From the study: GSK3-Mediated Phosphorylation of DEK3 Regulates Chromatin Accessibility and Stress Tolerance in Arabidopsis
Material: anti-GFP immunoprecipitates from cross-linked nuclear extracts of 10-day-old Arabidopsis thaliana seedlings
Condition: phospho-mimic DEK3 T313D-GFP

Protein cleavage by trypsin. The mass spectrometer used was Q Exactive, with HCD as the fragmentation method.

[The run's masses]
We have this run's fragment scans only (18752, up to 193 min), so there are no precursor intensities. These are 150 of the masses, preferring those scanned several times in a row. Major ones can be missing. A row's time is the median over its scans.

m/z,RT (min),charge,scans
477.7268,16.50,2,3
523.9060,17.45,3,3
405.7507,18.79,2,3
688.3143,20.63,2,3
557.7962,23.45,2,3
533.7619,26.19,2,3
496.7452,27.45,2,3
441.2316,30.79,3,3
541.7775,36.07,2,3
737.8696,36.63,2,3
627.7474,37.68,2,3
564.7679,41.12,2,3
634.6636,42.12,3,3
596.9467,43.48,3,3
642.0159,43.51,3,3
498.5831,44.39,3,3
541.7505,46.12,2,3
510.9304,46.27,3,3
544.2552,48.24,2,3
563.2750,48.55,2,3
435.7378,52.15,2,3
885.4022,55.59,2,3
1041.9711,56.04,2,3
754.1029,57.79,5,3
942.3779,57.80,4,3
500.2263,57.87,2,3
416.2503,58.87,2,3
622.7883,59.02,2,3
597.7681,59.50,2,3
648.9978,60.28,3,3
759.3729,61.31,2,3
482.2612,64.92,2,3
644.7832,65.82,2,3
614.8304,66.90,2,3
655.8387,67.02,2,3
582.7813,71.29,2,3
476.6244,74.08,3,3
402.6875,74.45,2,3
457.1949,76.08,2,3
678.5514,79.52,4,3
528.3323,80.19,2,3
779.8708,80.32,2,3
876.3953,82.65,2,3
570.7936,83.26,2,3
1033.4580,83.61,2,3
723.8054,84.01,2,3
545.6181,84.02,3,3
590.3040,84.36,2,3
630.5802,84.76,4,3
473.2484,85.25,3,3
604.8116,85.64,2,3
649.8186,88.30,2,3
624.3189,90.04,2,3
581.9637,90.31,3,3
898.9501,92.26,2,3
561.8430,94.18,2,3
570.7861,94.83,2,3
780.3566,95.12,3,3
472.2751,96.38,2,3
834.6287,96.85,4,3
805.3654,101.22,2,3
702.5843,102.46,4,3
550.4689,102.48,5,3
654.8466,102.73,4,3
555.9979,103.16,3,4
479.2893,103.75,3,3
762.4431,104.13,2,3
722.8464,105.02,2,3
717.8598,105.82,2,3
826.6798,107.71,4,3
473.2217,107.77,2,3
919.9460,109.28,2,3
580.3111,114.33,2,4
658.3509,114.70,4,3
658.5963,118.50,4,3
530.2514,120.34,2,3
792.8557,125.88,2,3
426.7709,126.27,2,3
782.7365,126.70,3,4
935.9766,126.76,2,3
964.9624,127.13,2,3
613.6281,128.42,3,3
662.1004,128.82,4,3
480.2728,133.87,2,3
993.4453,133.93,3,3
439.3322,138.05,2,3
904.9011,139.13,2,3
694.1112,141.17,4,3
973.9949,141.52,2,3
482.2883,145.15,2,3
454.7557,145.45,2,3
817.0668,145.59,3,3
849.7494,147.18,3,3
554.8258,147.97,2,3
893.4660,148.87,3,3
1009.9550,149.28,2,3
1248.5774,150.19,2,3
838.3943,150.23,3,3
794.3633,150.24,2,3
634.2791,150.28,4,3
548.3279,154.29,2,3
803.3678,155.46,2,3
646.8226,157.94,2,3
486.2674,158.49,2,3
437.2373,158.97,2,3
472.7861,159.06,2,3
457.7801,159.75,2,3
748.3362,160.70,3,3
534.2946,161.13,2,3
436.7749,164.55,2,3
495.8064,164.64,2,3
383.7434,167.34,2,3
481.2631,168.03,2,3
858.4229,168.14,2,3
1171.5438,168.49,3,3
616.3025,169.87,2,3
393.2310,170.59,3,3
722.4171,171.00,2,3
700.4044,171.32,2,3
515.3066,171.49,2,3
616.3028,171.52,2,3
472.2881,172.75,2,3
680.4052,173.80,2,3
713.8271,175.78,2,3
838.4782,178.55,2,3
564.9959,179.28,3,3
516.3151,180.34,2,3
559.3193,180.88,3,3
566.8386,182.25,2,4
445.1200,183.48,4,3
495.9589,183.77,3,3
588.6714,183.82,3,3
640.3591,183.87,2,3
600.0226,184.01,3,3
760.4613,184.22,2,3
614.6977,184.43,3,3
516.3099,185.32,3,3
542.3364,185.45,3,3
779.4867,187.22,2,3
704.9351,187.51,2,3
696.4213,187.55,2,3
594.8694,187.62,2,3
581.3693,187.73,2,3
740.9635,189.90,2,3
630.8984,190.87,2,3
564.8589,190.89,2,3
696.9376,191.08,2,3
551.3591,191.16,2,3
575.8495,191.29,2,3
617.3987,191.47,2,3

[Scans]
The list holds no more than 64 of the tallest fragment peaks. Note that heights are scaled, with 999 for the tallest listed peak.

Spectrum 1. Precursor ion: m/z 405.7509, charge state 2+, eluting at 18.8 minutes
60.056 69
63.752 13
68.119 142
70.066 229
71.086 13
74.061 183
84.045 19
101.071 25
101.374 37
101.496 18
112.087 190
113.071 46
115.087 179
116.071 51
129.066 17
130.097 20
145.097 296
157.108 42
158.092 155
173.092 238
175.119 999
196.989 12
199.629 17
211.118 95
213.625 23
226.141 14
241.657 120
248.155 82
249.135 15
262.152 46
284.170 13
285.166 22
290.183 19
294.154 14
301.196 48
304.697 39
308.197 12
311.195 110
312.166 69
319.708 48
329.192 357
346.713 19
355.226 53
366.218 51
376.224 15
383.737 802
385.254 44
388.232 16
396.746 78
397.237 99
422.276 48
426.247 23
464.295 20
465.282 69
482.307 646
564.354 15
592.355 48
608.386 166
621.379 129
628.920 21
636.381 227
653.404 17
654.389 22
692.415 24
Fragment annotation: y1 +R 175.119, y3 +PL 385.254, y4 +P 482.307, y4 2+ 241.657, y5 2+ +R 319.708, y6 2+ +A 355.226, b2 +TA 173.092, b3 +R 329.192, b4 +P 426.247, b4 2+ 213.625, b5 2+ +P 262.152, b6 +L 636.381, y1-H2O 157.108, y1-NH3 158.092, y4-H2O 464.295, y4-NH3 465.282, y5-NH3 621.379, y5-NH3 2+ 311.195, y6-NH3 692.415, y6-NH3 2+ 346.713, b3-NH3 312.166, a1 74.061, a2 145.097, a3 301.196, a6 608.386, precursor-H2O 2+ 396.746, precursor-NH3 2+ 397.237, internal PPL 308.197, imm P 70.066, imm R-NH3 112.087
Sequences that fit:
  TARPPLR 0.99

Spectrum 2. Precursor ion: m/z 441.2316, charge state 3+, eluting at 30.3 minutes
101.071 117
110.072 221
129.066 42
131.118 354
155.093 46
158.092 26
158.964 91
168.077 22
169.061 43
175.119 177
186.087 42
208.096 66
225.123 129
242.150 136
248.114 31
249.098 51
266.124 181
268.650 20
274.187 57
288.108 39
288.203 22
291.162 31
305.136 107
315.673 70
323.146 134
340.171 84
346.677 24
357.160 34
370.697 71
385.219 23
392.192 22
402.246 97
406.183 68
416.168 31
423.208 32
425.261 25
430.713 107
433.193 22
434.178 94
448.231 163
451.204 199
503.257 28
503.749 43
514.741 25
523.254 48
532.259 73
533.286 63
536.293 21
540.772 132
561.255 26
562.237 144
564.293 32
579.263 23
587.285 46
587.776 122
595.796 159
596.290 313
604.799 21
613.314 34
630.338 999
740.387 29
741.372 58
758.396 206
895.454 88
Fragment annotation: y1 +R 175.119, y2 +V 274.187, y3 +Q 402.246, y4 +M 533.286, y5 +P 630.338, y5 2+ 315.673, y6 +Q 758.396, y7 +H 895.454, y7 2+ 448.231, y9 2+ +GQ 540.772, y10 2+ +Q 604.799, b2 +LQ 242.150, b5 +GQH 564.293, b6 2+ +Q 346.677, y1-NH3 158.092, y3-NH3 385.219, y5-NH3 613.314, y6-NH3 741.372, y8-NH3 2+ 503.749, y9-NH3 2+ 532.259, y10-NH3 2+ 596.290, b2-NH3 225.123, a5 536.293, internal QG 186.087, internal QH 266.124, internal GQH 323.146, internal QPM 357.160, internal QGQH 451.204, imm Q 101.071, imm H 110.072
Sequences that fit:
  LQGQHQPMQVR 0.99
Source protein: 2S seed storage protein 1 (AT2S1, P15457)

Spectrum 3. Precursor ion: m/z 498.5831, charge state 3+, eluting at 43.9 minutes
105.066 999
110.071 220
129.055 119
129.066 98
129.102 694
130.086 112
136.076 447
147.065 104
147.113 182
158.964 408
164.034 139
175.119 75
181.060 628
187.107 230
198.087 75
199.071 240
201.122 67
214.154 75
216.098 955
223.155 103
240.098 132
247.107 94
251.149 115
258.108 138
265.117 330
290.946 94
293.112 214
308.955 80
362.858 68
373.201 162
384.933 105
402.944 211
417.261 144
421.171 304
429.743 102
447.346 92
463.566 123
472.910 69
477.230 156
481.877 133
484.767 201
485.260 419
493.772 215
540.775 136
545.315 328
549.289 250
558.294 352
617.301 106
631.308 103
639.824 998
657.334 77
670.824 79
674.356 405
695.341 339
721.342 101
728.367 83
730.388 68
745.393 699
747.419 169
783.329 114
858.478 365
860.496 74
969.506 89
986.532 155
Fragment annotation: y1 +K 147.113, y4 +QNR 545.315, y5 +E 674.356, y6 +A 745.393, y6 2+ 373.201, y7 +L 858.478, y7 2+ 429.743, y8 +Q 986.532, y8 2+ 493.772, y9 2+ +E 558.294, y10 2+ +Y 639.824, b2 +SQ 216.098, y1-H2O 129.102, y1-NH3 130.086, y5-NH3 657.334, y6-NH3 728.367, y8-NH3 969.506, y8-H2O 2+ 484.767, y8-NH3 2+ 485.260, y9-H2O 2+ 549.289, y10-NH3 2+ 631.308, y11-NH3 2+ 695.341, b2-H2O 198.087, b2-NH3 199.071, internal EQ-H2O 240.098, internal EQ 258.108, internal YE-CO 265.117, internal YE 293.112, internal QYE 421.171, imm Y 136.076
Sequences that fit:
  SQYEQLAEQNRK 0.99

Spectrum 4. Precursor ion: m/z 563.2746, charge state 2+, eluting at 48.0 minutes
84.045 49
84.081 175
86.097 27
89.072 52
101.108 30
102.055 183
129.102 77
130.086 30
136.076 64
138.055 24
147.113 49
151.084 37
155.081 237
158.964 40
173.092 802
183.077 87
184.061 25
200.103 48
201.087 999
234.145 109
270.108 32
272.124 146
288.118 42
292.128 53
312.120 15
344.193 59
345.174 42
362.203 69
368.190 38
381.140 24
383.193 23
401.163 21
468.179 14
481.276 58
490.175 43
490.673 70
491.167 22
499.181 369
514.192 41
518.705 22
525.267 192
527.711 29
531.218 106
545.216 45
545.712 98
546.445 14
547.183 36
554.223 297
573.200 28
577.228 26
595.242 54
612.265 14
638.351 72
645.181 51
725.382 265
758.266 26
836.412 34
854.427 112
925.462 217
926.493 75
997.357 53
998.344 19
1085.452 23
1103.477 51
Fragment annotation: y1 +K 147.113, y2 +S 234.145, y3 +Q 362.203, y4 +Y 525.267, y5 +L 638.351, y6 +S 725.382, y7 +E 854.427, y8 +A 925.462, b2 +AE 201.087, b3 +A 272.124, b4 +E 401.163, y1-H2O 129.102, y1-NH3 130.086, y3-H2O 344.193, y3-NH3 345.174, y7-H2O 836.412, b2-H2O 183.077, a2 173.092, internal AES-H2O 270.108, internal AES 288.118, internal YQ 292.128, imm E-H2O 84.045, imm K-NH3 84.081, imm L/I 86.097, imm K 101.108, imm E 102.055, imm Y 136.076
Sequences that fit:
  AEAESLYQSK 0.99

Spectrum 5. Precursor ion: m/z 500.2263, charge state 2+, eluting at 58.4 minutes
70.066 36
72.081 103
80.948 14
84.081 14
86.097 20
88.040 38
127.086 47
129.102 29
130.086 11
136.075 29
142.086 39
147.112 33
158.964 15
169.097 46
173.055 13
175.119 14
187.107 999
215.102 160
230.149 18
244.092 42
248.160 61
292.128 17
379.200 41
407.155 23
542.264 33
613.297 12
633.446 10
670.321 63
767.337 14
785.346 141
Fragment annotation: y1 +K 147.112, y2 +T 248.160, y3 +M 379.200, y4 +Y 542.264, y5 +A 613.297, y6 +G 670.321, y7 +D 785.346, b2 +DV 215.102, y1-H2O 129.102, y1-NH3 130.086, y2-H2O 230.149, y7-H2O 767.337, a1 88.040, a2 187.107, internal DG 173.055, internal DGA 244.092, internal GAY 292.128, internal DGAY 407.155, imm V 72.081, imm K-NH3 84.081, imm Y 136.075
Sequences that fit:
  DVDGAYMTK 0.99

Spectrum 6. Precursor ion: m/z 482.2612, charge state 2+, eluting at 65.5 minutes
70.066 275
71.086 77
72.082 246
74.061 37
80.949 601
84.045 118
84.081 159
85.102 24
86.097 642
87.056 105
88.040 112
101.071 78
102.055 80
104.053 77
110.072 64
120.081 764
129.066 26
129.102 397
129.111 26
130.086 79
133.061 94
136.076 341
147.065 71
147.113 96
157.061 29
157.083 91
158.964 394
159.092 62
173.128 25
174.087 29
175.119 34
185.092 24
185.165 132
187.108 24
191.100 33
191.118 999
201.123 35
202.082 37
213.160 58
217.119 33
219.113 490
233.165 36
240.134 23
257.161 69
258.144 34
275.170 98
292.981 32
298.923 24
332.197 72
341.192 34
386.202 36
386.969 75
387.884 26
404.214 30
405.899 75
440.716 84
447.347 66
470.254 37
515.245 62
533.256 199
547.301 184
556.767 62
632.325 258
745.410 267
Fragment annotation: y1 +K 147.113, y2 +Q 275.170, y3 +E 404.214, y4 +E 533.256, y5 +V 632.325, y6 +L 745.410, b2 +AF 219.113, b3 +L 332.197, y1-H2O 129.102, y1-NH3 130.086, y2-H2O 257.161, y2-NH3 258.144, y3-H2O 386.202, y4-H2O 515.245, a2 191.118, internal LV-CO 185.165, internal LV 213.160, imm V 72.082, imm E-H2O 84.045, imm K-NH3 84.081, imm L/I 86.097, imm Q 101.071, imm E 102.055, imm F 120.081
Sequences that fit:
  AFLVEEQK 0.99
Source protein: Large ribosomal subunit protein eL34z (RPL34A, Q42351) (or a close relative)

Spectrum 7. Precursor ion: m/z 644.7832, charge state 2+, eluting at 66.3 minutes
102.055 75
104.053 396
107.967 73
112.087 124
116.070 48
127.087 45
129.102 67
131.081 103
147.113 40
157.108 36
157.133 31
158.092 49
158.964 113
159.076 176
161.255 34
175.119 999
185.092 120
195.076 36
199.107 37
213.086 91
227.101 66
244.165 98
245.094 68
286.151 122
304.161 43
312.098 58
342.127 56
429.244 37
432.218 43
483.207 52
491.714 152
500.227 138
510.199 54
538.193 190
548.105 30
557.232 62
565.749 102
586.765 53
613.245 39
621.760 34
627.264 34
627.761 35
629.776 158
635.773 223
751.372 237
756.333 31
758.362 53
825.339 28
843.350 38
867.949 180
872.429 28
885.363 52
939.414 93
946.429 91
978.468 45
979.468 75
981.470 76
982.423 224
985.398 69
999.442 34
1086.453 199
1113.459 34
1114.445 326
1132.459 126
Fragment annotation: y1 +R 175.119, y2 +E 304.161, y3 +Q 432.218, y6 +GYV 751.372, y8 +PE[+21.9819] 999.442, y8 2+ 500.227, y9 2+ +M 565.749, b2 +SA 159.076, b5 +MPE[+21.9819] 538.193, b9 985.398, b10 +E 1114.445, y1-H2O 157.108, y1-NH3 158.092, y2-H2O 286.151, y7-NH3 885.363, y8-NH3 982.423, y8-NH3 2+ 491.714, y9-NH3 1113.459, y9-NH3 2+ 557.232, a2 131.081, a5 510.199, a10 1086.453, precursor-H2O 2+ 635.773, imm E 102.055, imm M 104.053, imm R-NH3 112.087
Sequences that fit:
  SAMPEGYVQER + a sodium ion in place of a proton (+21.982 Da) (site open) 0.90
Source protein: Green fluorescent protein (GFP, P42212, Aequorea victoria)

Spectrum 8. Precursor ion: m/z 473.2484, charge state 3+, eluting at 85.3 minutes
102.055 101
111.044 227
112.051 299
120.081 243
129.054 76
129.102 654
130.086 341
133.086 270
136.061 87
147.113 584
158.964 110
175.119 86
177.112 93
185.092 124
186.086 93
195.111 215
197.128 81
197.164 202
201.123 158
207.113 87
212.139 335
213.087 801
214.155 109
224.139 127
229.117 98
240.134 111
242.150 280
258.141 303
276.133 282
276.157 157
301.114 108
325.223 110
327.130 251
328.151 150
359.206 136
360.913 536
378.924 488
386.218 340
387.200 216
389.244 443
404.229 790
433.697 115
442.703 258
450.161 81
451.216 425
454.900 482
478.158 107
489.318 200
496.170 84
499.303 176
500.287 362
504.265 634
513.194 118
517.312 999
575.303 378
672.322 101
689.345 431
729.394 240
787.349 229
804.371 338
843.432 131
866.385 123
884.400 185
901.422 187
Fragment annotation: y1 +K 147.113, y2 +E 276.157, y4 +DL 504.265, y5 +A 575.303, y6 +N 689.345, y7 +D 804.371, y8 +P 901.422, y8 2+ 451.216, b3 +KFQ 404.229, b4 +L 517.312, b6 +PD 729.394, b7 +N 843.432, y1-H2O 129.102, y1-NH3 130.086, y2-H2O 258.141, y6-NH3 672.322, y7-NH3 787.349, y8-NH3 884.400, y8-NH3 2+ 442.703, b3-H2O 386.218, b3-NH3 387.200, b4-H2O 499.303, b4-NH3 500.287, a4 489.318, internal PD-CO 185.092, internal NA 186.086, internal DL-CO 201.123, internal PD 213.087, internal QL-CO 214.155, internal DL 229.117, internal QL 242.150, internal FQ 276.133, internal DNA 301.114, internal PDN 327.130, internal PDNAD 513.194, imm E 102.055, imm F 120.081
Sequences that fit:
  KFQLPDNADLEK 0.99
Source protein: 17.7 kDa class II heat shock protein (HSP17.7, O81822)

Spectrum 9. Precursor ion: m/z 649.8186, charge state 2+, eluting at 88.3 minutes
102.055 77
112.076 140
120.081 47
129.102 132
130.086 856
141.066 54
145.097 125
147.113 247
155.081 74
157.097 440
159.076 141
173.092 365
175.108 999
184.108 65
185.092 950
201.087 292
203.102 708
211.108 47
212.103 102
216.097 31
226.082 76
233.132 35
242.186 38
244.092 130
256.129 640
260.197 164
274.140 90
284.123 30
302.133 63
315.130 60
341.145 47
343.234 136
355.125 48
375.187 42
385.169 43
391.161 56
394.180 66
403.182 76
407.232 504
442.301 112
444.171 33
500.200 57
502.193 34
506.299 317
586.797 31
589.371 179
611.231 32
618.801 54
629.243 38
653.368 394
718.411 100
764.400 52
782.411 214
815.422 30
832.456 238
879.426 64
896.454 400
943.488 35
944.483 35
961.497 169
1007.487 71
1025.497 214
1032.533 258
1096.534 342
Fragment annotation: y1 +K 147.113, y2 +L 260.197, y3 +M[+15.9949] 407.232, y4 +V 506.299, y5 +F 653.368, y6 +E 782.411, y7 +N 896.454, y8 +E 1025.497, y9 +A 1096.534, b2 +TT 203.102, b3 +A 274.140, b4 +E 403.182, y1-H2O 129.102, y1-NH3 130.086, y2-H2O 242.186, y3-CH4SO 343.234, y4-CH4SO 442.301, y5-CH4SO 589.371, y6-CH4SO 718.411, y6-H2O 764.400, y7-CH4SO 832.456, y7-NH3 879.426, y8-CH4SO 961.497, y8-H2O 1007.487, y9-CH4SO 1032.533, b2-H2O 185.092, b3-H2O 256.129, b4-H2O 385.169, b5-NH3 500.200, b6-NH3 629.243, a2 175.108, a4 375.187, internal TA-CO 145.097, internal TA-H2O 155.081, internal TA 173.092, internal AE 201.087, internal EN-CO 216.097, internal EN-H2O 226.082, internal EN 244.092, internal TAE-H2O 284.123, internal TAE 302.133, internal AEN 315.130, internal NEF 391.161, internal FVM[+15.9949] 394.180, internal AENE 444.171, imm E 102.055, imm F 120.081
Sequences that fit:
  TTAENEFVM[+15.9949]LK 0.99

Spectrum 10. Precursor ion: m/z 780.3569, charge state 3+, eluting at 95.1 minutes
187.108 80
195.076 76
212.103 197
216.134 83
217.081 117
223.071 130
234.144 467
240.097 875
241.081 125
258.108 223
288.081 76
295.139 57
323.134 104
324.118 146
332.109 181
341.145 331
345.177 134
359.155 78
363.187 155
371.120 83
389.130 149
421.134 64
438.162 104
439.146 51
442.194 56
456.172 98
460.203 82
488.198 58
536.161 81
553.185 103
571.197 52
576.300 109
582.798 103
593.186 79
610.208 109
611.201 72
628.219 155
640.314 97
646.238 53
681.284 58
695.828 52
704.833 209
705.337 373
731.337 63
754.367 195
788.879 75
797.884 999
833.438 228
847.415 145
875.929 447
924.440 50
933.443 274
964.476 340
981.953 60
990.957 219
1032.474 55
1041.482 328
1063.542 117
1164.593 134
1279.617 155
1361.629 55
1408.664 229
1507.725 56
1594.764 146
Fragment annotation: y2 +SK 234.144, y3 +E 363.187, y5 +NV 576.300, y6 +E 705.337, y7 +K 833.438, y8 +M 964.476, y9 +V 1063.542, y10 +T 1164.593, y10 2+ 582.798, y11 +D 1279.617, y11 2+ 640.314, y12 +E 1408.664, y12 2+ 704.833, y13 +V 1507.725, y13 2+ 754.367, y14 +S 1594.764, y14 2+ 797.884, y15 2+ +V 847.415, y16 2+ +G 875.929, y17 2+ +D 933.443, y18 2+ +D 990.957, y19 2+ +T 1041.482, b2 +EQ 258.108, b3 +T 359.155, y2-H2O 216.134, y3-H2O 345.177, y12-H2O 2+ 695.828, y14-H2O 2+ 788.879, y17-H2O 2+ 924.440, y18-H2O 2+ 981.953, y19-H2O 2+ 1032.474, b2-H2O 240.097, b2-NH3 241.081, b3-H2O 341.145, b4-H2O 456.172, b5-H2O 571.197, b6-H2O 628.219, internal VS 187.108, internal TD 217.081, internal DDG 288.081, internal TDD 332.109, internal TDDG 389.130
Sequences that fit:
  EQTDDGVSVEDTVMKENVESK 0.99
Source protein: DEK domain-containing chromatin-associated protein 3 (DEK3, Q9SUA1)

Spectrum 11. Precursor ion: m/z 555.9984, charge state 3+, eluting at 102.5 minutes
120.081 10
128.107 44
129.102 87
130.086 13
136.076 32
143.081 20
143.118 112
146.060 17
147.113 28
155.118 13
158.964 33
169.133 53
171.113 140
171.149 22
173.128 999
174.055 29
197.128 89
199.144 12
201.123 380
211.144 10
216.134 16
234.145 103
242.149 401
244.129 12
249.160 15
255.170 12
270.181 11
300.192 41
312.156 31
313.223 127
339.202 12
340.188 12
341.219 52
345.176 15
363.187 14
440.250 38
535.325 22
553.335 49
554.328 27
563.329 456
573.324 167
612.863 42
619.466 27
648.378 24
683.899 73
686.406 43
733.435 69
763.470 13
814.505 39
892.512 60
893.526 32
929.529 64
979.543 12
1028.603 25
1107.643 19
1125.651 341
Fragment annotation: y1 +K 147.113, y2 +S 234.145, y3 +E 363.187, y5 +PL 573.324, y6 +L 686.406, y7 +K 814.505, y8 +D 929.529, y9 +V 1028.603, y10 +P 1125.651, y10 2+ 563.329, y11 2+ +V 612.863, y12 2+ +A 648.378, y13 2+ +A 683.899, y14 2+ +V 733.435, b2 +TV 201.123, b3 +V 300.192, y1-H2O 129.102, y1-NH3 130.086, y2-H2O 216.134, y3-H2O 345.176, y10-H2O 1107.643, y10-H2O 2+ 554.328, a2 173.128, internal AA 143.081, internal VA-CO 143.118, internal VP-CO 169.133, internal VA 171.113, internal VV-CO 171.149, internal VP 197.128, internal VV 199.144, internal LP 211.144, internal VAA 242.149, internal DK 244.129, internal VVA 270.181, internal PVD 312.156, internal AAVP 339.202, internal PLE 340.188, internal VVAA 341.219, internal PVDK 440.250, internal PVDKL 553.335
Sequences that fit:
  TVVAAVPVDKLPLESK 0.99
Source protein: Large ribosomal subunit protein cL37 (PSRP5, Q9LER7)

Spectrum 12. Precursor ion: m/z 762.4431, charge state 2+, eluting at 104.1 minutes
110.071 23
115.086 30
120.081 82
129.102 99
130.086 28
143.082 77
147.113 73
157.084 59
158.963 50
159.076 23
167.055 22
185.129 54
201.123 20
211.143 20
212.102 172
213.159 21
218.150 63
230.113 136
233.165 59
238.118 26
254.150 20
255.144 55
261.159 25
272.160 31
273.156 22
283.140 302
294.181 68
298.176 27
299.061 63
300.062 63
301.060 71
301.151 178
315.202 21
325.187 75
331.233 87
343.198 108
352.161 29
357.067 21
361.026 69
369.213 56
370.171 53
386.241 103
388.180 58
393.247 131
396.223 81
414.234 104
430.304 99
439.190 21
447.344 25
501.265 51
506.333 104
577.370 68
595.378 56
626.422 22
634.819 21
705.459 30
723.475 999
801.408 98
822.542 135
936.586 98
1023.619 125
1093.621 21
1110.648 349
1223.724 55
Fragment annotation: y1 +K 147.113, y2 +A 218.150, y3 +L 331.233, y4 +V 430.304, y6 +PV 626.422, y7 +P 723.475, y8 +V 822.542, y9 +N 936.586, y10 +S 1023.619, y11 +S 1110.648, y12 +L 1223.724, b2 +AA 143.082, b3 +S 230.113, b4 +A 301.151, b5 +L 414.234, b6 +S 501.265, b9 +SNV 801.408, y1-H2O 129.102, y1-NH3 130.086, y2-NH3 201.123, y11-NH3 1093.621, b3-H2O 212.102, b4-H2O 283.140, b5-H2O 396.223, a2 115.086, a4 273.156, a5 386.241, internal AS 159.076, internal AL 185.129, internal VL 213.159, internal SAL-H2O 254.150, internal SAL 272.160, internal VPP 294.181, internal ASAL 343.198, internal SSNV 388.180, internal VPPV 393.247, internal PPVVL 506.333, internal PPVVLA 577.370
Sequences that fit:
  AASALSSNVPPVVLAK 0.99
Source protein: Protein disulfide isomerase-like 1-1 (PDIL1-1, Q9XI01)

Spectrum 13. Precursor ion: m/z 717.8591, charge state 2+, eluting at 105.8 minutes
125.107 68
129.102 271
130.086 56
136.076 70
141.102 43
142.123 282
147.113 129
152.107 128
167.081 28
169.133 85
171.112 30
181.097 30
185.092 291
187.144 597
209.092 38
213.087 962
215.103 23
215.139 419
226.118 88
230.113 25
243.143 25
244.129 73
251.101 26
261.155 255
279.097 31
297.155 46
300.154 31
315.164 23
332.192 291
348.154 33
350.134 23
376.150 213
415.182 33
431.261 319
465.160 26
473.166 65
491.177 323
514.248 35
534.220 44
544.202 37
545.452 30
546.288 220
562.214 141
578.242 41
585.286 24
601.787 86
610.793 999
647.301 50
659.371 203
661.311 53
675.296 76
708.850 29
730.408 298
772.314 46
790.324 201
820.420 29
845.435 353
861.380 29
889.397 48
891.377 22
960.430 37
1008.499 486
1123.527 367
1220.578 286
Fragment annotation: y1 +K 147.113, y2 +N 261.155, y3 +A 332.192, y4 +V 431.261, y5 +D 546.288, y6 +L 659.371, y7 +A 730.408, y8 +D 845.435, y9 +Y 1008.499, y10 +D 1123.527, y11 +P 1220.578, y11 2+ 610.793, y12 2+ +T 661.311, b2 +LT 215.139, y1-H2O 129.102, y1-NH3 130.086, y2-H2O 243.143, y2-NH3 244.129, y3-NH3 315.164, y11-H2O 2+ 601.787, a2 187.144, precursor-H2O 2+ 708.850, internal VA 171.112, internal PD-CO 185.092, internal PD 213.087, internal DV 215.103, internal DY-CO 251.101, internal DY 279.097, internal DAL 300.154, internal YDA 350.134, internal PDY 376.150, internal DALD 415.182, internal DYDA 465.160, internal PDYD 491.177, internal PDYDA 562.214, internal PDYDAL 675.296, imm Y 136.076
Sequences that fit:
  LTPDYDALDVANK 0.99
Source protein: Large ribosomal subunit protein uL23z (RPL23AA, Q8LD46) (or a close relative)

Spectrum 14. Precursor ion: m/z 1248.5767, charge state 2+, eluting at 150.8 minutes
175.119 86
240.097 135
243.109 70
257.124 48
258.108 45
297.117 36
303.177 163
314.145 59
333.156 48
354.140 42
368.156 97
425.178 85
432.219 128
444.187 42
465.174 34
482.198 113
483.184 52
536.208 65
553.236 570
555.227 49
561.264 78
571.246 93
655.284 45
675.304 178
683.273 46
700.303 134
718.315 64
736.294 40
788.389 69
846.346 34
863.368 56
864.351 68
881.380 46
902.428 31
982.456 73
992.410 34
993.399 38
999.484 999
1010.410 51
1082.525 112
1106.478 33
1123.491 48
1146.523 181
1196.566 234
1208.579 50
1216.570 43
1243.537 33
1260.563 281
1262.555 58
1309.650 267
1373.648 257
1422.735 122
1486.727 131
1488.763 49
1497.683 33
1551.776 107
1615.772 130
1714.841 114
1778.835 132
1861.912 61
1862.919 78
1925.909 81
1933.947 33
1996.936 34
Fragment annotation: y1 +R 175.119, y2 +Q 303.177, y3 +E 432.219, y4 +E 561.264, y5 +N 675.304, y6 +L 788.389, y7 +N 902.428, y8 +P 999.484, y9 +M[+15.9949] 1146.523, y10 +N 1260.563, y11 +L 1373.648, y12 +I 1486.727, y13 +E 1615.772, y14 +Y 1778.835, y15 +F 1925.909, y16 +A 1996.936, b2 +EQ 258.108, b5 +QNA 571.246, b6 +F 718.315, b7 +Y 881.380, y8-NH3 982.456, y9-CH4SO 1082.525, y10-CH4SO 1196.566, y10-NH3 1243.537, y11-CH4SO 1309.650, y12-CH4SO 1422.735, y13-CH4SO 1551.776, y14-CH4SO 1714.841, y15-CH4SO 1861.912, b2-H2O 240.097, b3-H2O 368.156, b4-H2O 482.198, b4-NH3 483.184, b5-H2O 553.236, b6-H2O 700.303, b7-H2O 863.368, b7-NH3 864.351, b8-H2O 992.410, b8-NH3 993.399, b9-NH3 1106.478, precursor-CH4SO 2+ 1216.570, internal QN 243.109, internal QQ 257.124, internal QNA 314.145, internal NAF 333.156, y15-CH4SO 13C 1862.919
Sequences that fit:
  EQQNAFYEILNM[+15.9949]PNLNEEQR 0.99
Source protein: Immunoglobulin G-binding protein A (spa, P38507, Staphylococcus aureus), a common contaminant

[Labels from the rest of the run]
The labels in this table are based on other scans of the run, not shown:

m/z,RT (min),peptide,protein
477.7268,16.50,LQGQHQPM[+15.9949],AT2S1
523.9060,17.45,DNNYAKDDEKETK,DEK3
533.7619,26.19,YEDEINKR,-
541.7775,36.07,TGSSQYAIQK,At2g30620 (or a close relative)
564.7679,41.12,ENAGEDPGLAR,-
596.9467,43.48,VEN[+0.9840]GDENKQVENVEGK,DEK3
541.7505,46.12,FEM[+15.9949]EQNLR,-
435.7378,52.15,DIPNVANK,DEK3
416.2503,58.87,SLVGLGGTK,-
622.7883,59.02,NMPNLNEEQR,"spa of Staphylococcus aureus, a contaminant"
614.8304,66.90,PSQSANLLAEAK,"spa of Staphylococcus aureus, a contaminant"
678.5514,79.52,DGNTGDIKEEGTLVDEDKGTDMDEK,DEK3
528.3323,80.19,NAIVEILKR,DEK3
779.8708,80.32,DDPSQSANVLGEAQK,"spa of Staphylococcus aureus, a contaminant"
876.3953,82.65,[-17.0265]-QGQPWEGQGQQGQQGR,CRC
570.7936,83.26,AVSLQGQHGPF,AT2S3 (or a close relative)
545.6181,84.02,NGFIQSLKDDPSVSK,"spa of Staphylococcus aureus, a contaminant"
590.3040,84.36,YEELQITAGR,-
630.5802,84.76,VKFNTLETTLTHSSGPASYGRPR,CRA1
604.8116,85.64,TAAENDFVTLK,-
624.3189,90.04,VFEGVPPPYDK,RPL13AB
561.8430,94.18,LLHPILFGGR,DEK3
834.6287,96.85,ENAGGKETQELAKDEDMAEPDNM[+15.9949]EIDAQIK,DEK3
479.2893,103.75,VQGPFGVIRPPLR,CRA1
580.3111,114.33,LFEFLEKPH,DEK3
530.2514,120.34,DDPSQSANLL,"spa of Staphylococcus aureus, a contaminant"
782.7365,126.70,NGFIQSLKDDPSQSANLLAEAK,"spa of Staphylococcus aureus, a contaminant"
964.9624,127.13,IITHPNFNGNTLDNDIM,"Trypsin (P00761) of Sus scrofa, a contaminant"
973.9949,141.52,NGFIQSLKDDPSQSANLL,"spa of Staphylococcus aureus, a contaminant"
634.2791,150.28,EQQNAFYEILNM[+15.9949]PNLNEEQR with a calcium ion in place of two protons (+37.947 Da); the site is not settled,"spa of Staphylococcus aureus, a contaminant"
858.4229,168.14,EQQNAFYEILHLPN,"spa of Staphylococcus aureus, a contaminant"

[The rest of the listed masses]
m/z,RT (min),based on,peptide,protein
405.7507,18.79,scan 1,TARPPLR,-
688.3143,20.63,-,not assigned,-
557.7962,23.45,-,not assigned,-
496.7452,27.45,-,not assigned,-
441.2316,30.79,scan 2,LQGQHQPMQVR,AT2S1
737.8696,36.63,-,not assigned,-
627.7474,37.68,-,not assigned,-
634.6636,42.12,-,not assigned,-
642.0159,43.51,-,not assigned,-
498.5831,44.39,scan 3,SQYEQLAEQNRK,-
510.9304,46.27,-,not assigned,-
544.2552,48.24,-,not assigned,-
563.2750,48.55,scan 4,AEAESLYQSK,-
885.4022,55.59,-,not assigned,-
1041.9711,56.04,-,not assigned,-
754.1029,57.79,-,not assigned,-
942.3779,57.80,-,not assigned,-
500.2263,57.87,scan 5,DVDGAYMTK,-
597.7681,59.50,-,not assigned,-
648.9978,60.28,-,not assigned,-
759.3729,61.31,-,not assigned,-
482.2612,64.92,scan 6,AFLVEEQK,RPL34A (or a close relative)
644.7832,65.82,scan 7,"SAMPEGYVQER, carrying a sodium ion in place of a proton (+21.982 Da) at an undetermined site",GFP
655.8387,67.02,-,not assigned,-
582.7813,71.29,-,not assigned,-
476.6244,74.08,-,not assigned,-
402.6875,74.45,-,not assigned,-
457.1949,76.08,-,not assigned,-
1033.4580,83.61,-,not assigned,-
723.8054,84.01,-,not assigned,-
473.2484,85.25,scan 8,KFQLPDNADLEK,HSP17.7
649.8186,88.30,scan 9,TTAENEFVM[+15.9949]LK,-
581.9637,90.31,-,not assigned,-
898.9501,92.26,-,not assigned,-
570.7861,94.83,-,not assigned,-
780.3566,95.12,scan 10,EQTDDGVSVEDTVMKENVESK,DEK3
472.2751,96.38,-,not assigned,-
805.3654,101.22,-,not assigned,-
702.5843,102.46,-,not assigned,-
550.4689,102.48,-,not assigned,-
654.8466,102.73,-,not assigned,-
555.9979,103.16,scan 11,TVVAAVPVDKLPLESK,PSRP5
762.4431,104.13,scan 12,AASALSSNVPPVVLAK,PDIL1-1
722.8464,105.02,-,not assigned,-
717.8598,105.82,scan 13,LTPDYDALDVANK,RPL23AA (or a close relative)
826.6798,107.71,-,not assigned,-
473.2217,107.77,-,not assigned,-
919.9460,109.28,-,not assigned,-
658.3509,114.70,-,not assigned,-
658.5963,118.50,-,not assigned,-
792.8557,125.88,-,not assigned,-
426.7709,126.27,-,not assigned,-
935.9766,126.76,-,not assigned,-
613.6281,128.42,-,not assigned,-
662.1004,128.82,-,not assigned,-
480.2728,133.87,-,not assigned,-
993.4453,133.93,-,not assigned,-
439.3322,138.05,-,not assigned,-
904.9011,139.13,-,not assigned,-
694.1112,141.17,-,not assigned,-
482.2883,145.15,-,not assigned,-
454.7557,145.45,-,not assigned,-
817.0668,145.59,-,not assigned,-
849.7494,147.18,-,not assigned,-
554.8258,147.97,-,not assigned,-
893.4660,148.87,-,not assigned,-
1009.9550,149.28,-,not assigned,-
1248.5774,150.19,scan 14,EQQNAFYEILNM[+15.9949]PNLNEEQR,"spa of Staphylococcus aureus, a contaminant"
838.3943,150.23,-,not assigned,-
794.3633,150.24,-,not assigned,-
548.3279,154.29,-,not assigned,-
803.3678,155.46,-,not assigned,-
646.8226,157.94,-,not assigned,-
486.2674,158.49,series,"likely an ethoxylated polymer, one of a series with steps of C2H4O",-
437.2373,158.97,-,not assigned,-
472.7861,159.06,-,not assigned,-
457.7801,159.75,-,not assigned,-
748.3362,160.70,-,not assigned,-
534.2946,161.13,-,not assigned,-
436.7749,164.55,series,"likely an ethoxylated polymer, one of a series with steps of C2H4O",-
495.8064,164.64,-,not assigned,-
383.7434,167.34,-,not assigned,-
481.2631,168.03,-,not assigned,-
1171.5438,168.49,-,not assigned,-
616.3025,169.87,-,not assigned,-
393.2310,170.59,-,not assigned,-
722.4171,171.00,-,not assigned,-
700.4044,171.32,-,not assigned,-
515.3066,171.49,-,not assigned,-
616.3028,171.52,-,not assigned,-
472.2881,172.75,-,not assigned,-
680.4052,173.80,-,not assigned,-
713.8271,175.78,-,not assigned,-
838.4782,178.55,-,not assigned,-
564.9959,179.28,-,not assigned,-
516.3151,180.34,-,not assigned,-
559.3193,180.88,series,"likely an ethoxylated polymer, one of a series with steps of C2H4O",-
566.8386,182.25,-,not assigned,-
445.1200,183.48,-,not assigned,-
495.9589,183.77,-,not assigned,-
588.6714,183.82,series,"likely an ethoxylated polymer, one of a series with steps of C2H4O",-
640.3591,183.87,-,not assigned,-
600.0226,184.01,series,"likely an ethoxylated polymer, one of a series with steps of C2H4O",-
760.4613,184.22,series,"likely an ethoxylated polymer, one of a series with steps of C2H4O",-
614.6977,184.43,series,"likely an ethoxylated polymer, one of a series with steps of C2H4O",-
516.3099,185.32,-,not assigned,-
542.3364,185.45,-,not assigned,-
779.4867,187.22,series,"likely an ethoxylated polymer, one of a series with steps of C2H4O",-
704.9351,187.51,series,"likely an ethoxylated polymer, one of a series with steps of C2H4O",-
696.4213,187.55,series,"likely an ethoxylated polymer, one of a series with steps of C2H4O",-
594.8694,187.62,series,"likely an ethoxylated polymer, one of a series with steps of C2H4O",-
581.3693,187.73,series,"likely an ethoxylated polymer, one of a series with steps of C2H4O",-
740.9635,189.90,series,"likely an ethoxylated polymer, one of a series with steps of C2H4O",-
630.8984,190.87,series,"likely an ethoxylated polymer, one of a series with steps of C2H4O",-
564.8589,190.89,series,"likely an ethoxylated polymer, one of a series with steps of C2H4O",-
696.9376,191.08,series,"likely an ethoxylated polymer, one of a series with steps of C2H4O",-
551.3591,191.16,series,"likely an ethoxylated polymer, one of a series with steps of C2H4O",-
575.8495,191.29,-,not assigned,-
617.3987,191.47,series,"likely an ethoxylated polymer, one of a series with steps of C2H4O",-

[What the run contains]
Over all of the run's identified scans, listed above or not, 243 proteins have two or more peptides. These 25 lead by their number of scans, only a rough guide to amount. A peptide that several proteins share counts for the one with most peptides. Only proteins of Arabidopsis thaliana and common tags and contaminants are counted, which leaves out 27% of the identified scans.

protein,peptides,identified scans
"DEK domain-containing chromatin-associated protein 3 (DEK3, Q9SUA1)",123,856
"Immunoglobulin G-binding protein A (spa, P38507, Staphylococcus aureus), a common contaminant",98,514
"Green fluorescent protein (GFP, P42212, Aequorea victoria)",28,174
"Trypsin (P00761, Sus scrofa), a common contaminant",21,122
"Vicilin-like seed storage protein At3g22640 (PAP85, Q9LUJ7)",41,93
"12S seed storage protein CRC (CRC, Q96318)",28,82
"hypothetical protein (AT9943_LOCUS9247, A0A7G2EGW6)",25,39
"12S seed storage protein CRA1 (CRA1, P15455)",21,35
"11-beta-hydroxysteroid dehydrogenase 1A (HSD1, P0DKC5)",18,31
"2S seed storage protein 3 (AT2S3, P15459)",8,30
"Late embryogenesis abundant protein 29 (LEA29, Q9LW12)",12,29
"Histone H4 (At1g07660, P59259)",9,28
"Em-like protein GEA6 (EM6, Q02973)",9,27
"Protein disulfide isomerase-like 1-1 (PDIL1-1, Q9XI01)",17,23
"NADPH-dependent aldehyde reductase 1, chloroplastic (ChlADR1, Q9FZ42)",14,23
"Histone H1.2 (At2g30620, P26569)",9,22
"Late embryogenesis abundant protein (LEA) family protein (At3g17520, F4J573)",15,21
"Large ribosomal subunit protein uL3z (ARP1, P17094)",16,20
"2S seed storage protein 1 (AT2S1, P15457)",4,20
"Sister chromatid cohesion protein PDS5 homolog A (PDS5A, B6EUB3)",15,17
"Heat shock 70 kDa protein 4 (HSP70-4, Q9LHA8)",14,17
"Oil body-associated protein 2A (OBAP2A, Q941A4)",9,17
"Large ribosomal subunit protein eL15z (RPL15A, O23515) (or a close relative)",9,17
"Large ribosomal subunit protein uL23z (RPL23AA, Q8LD46) (or a close relative)",8,17
"Nucleolin 1 (NUCL1, Q9FVQ1)",11,16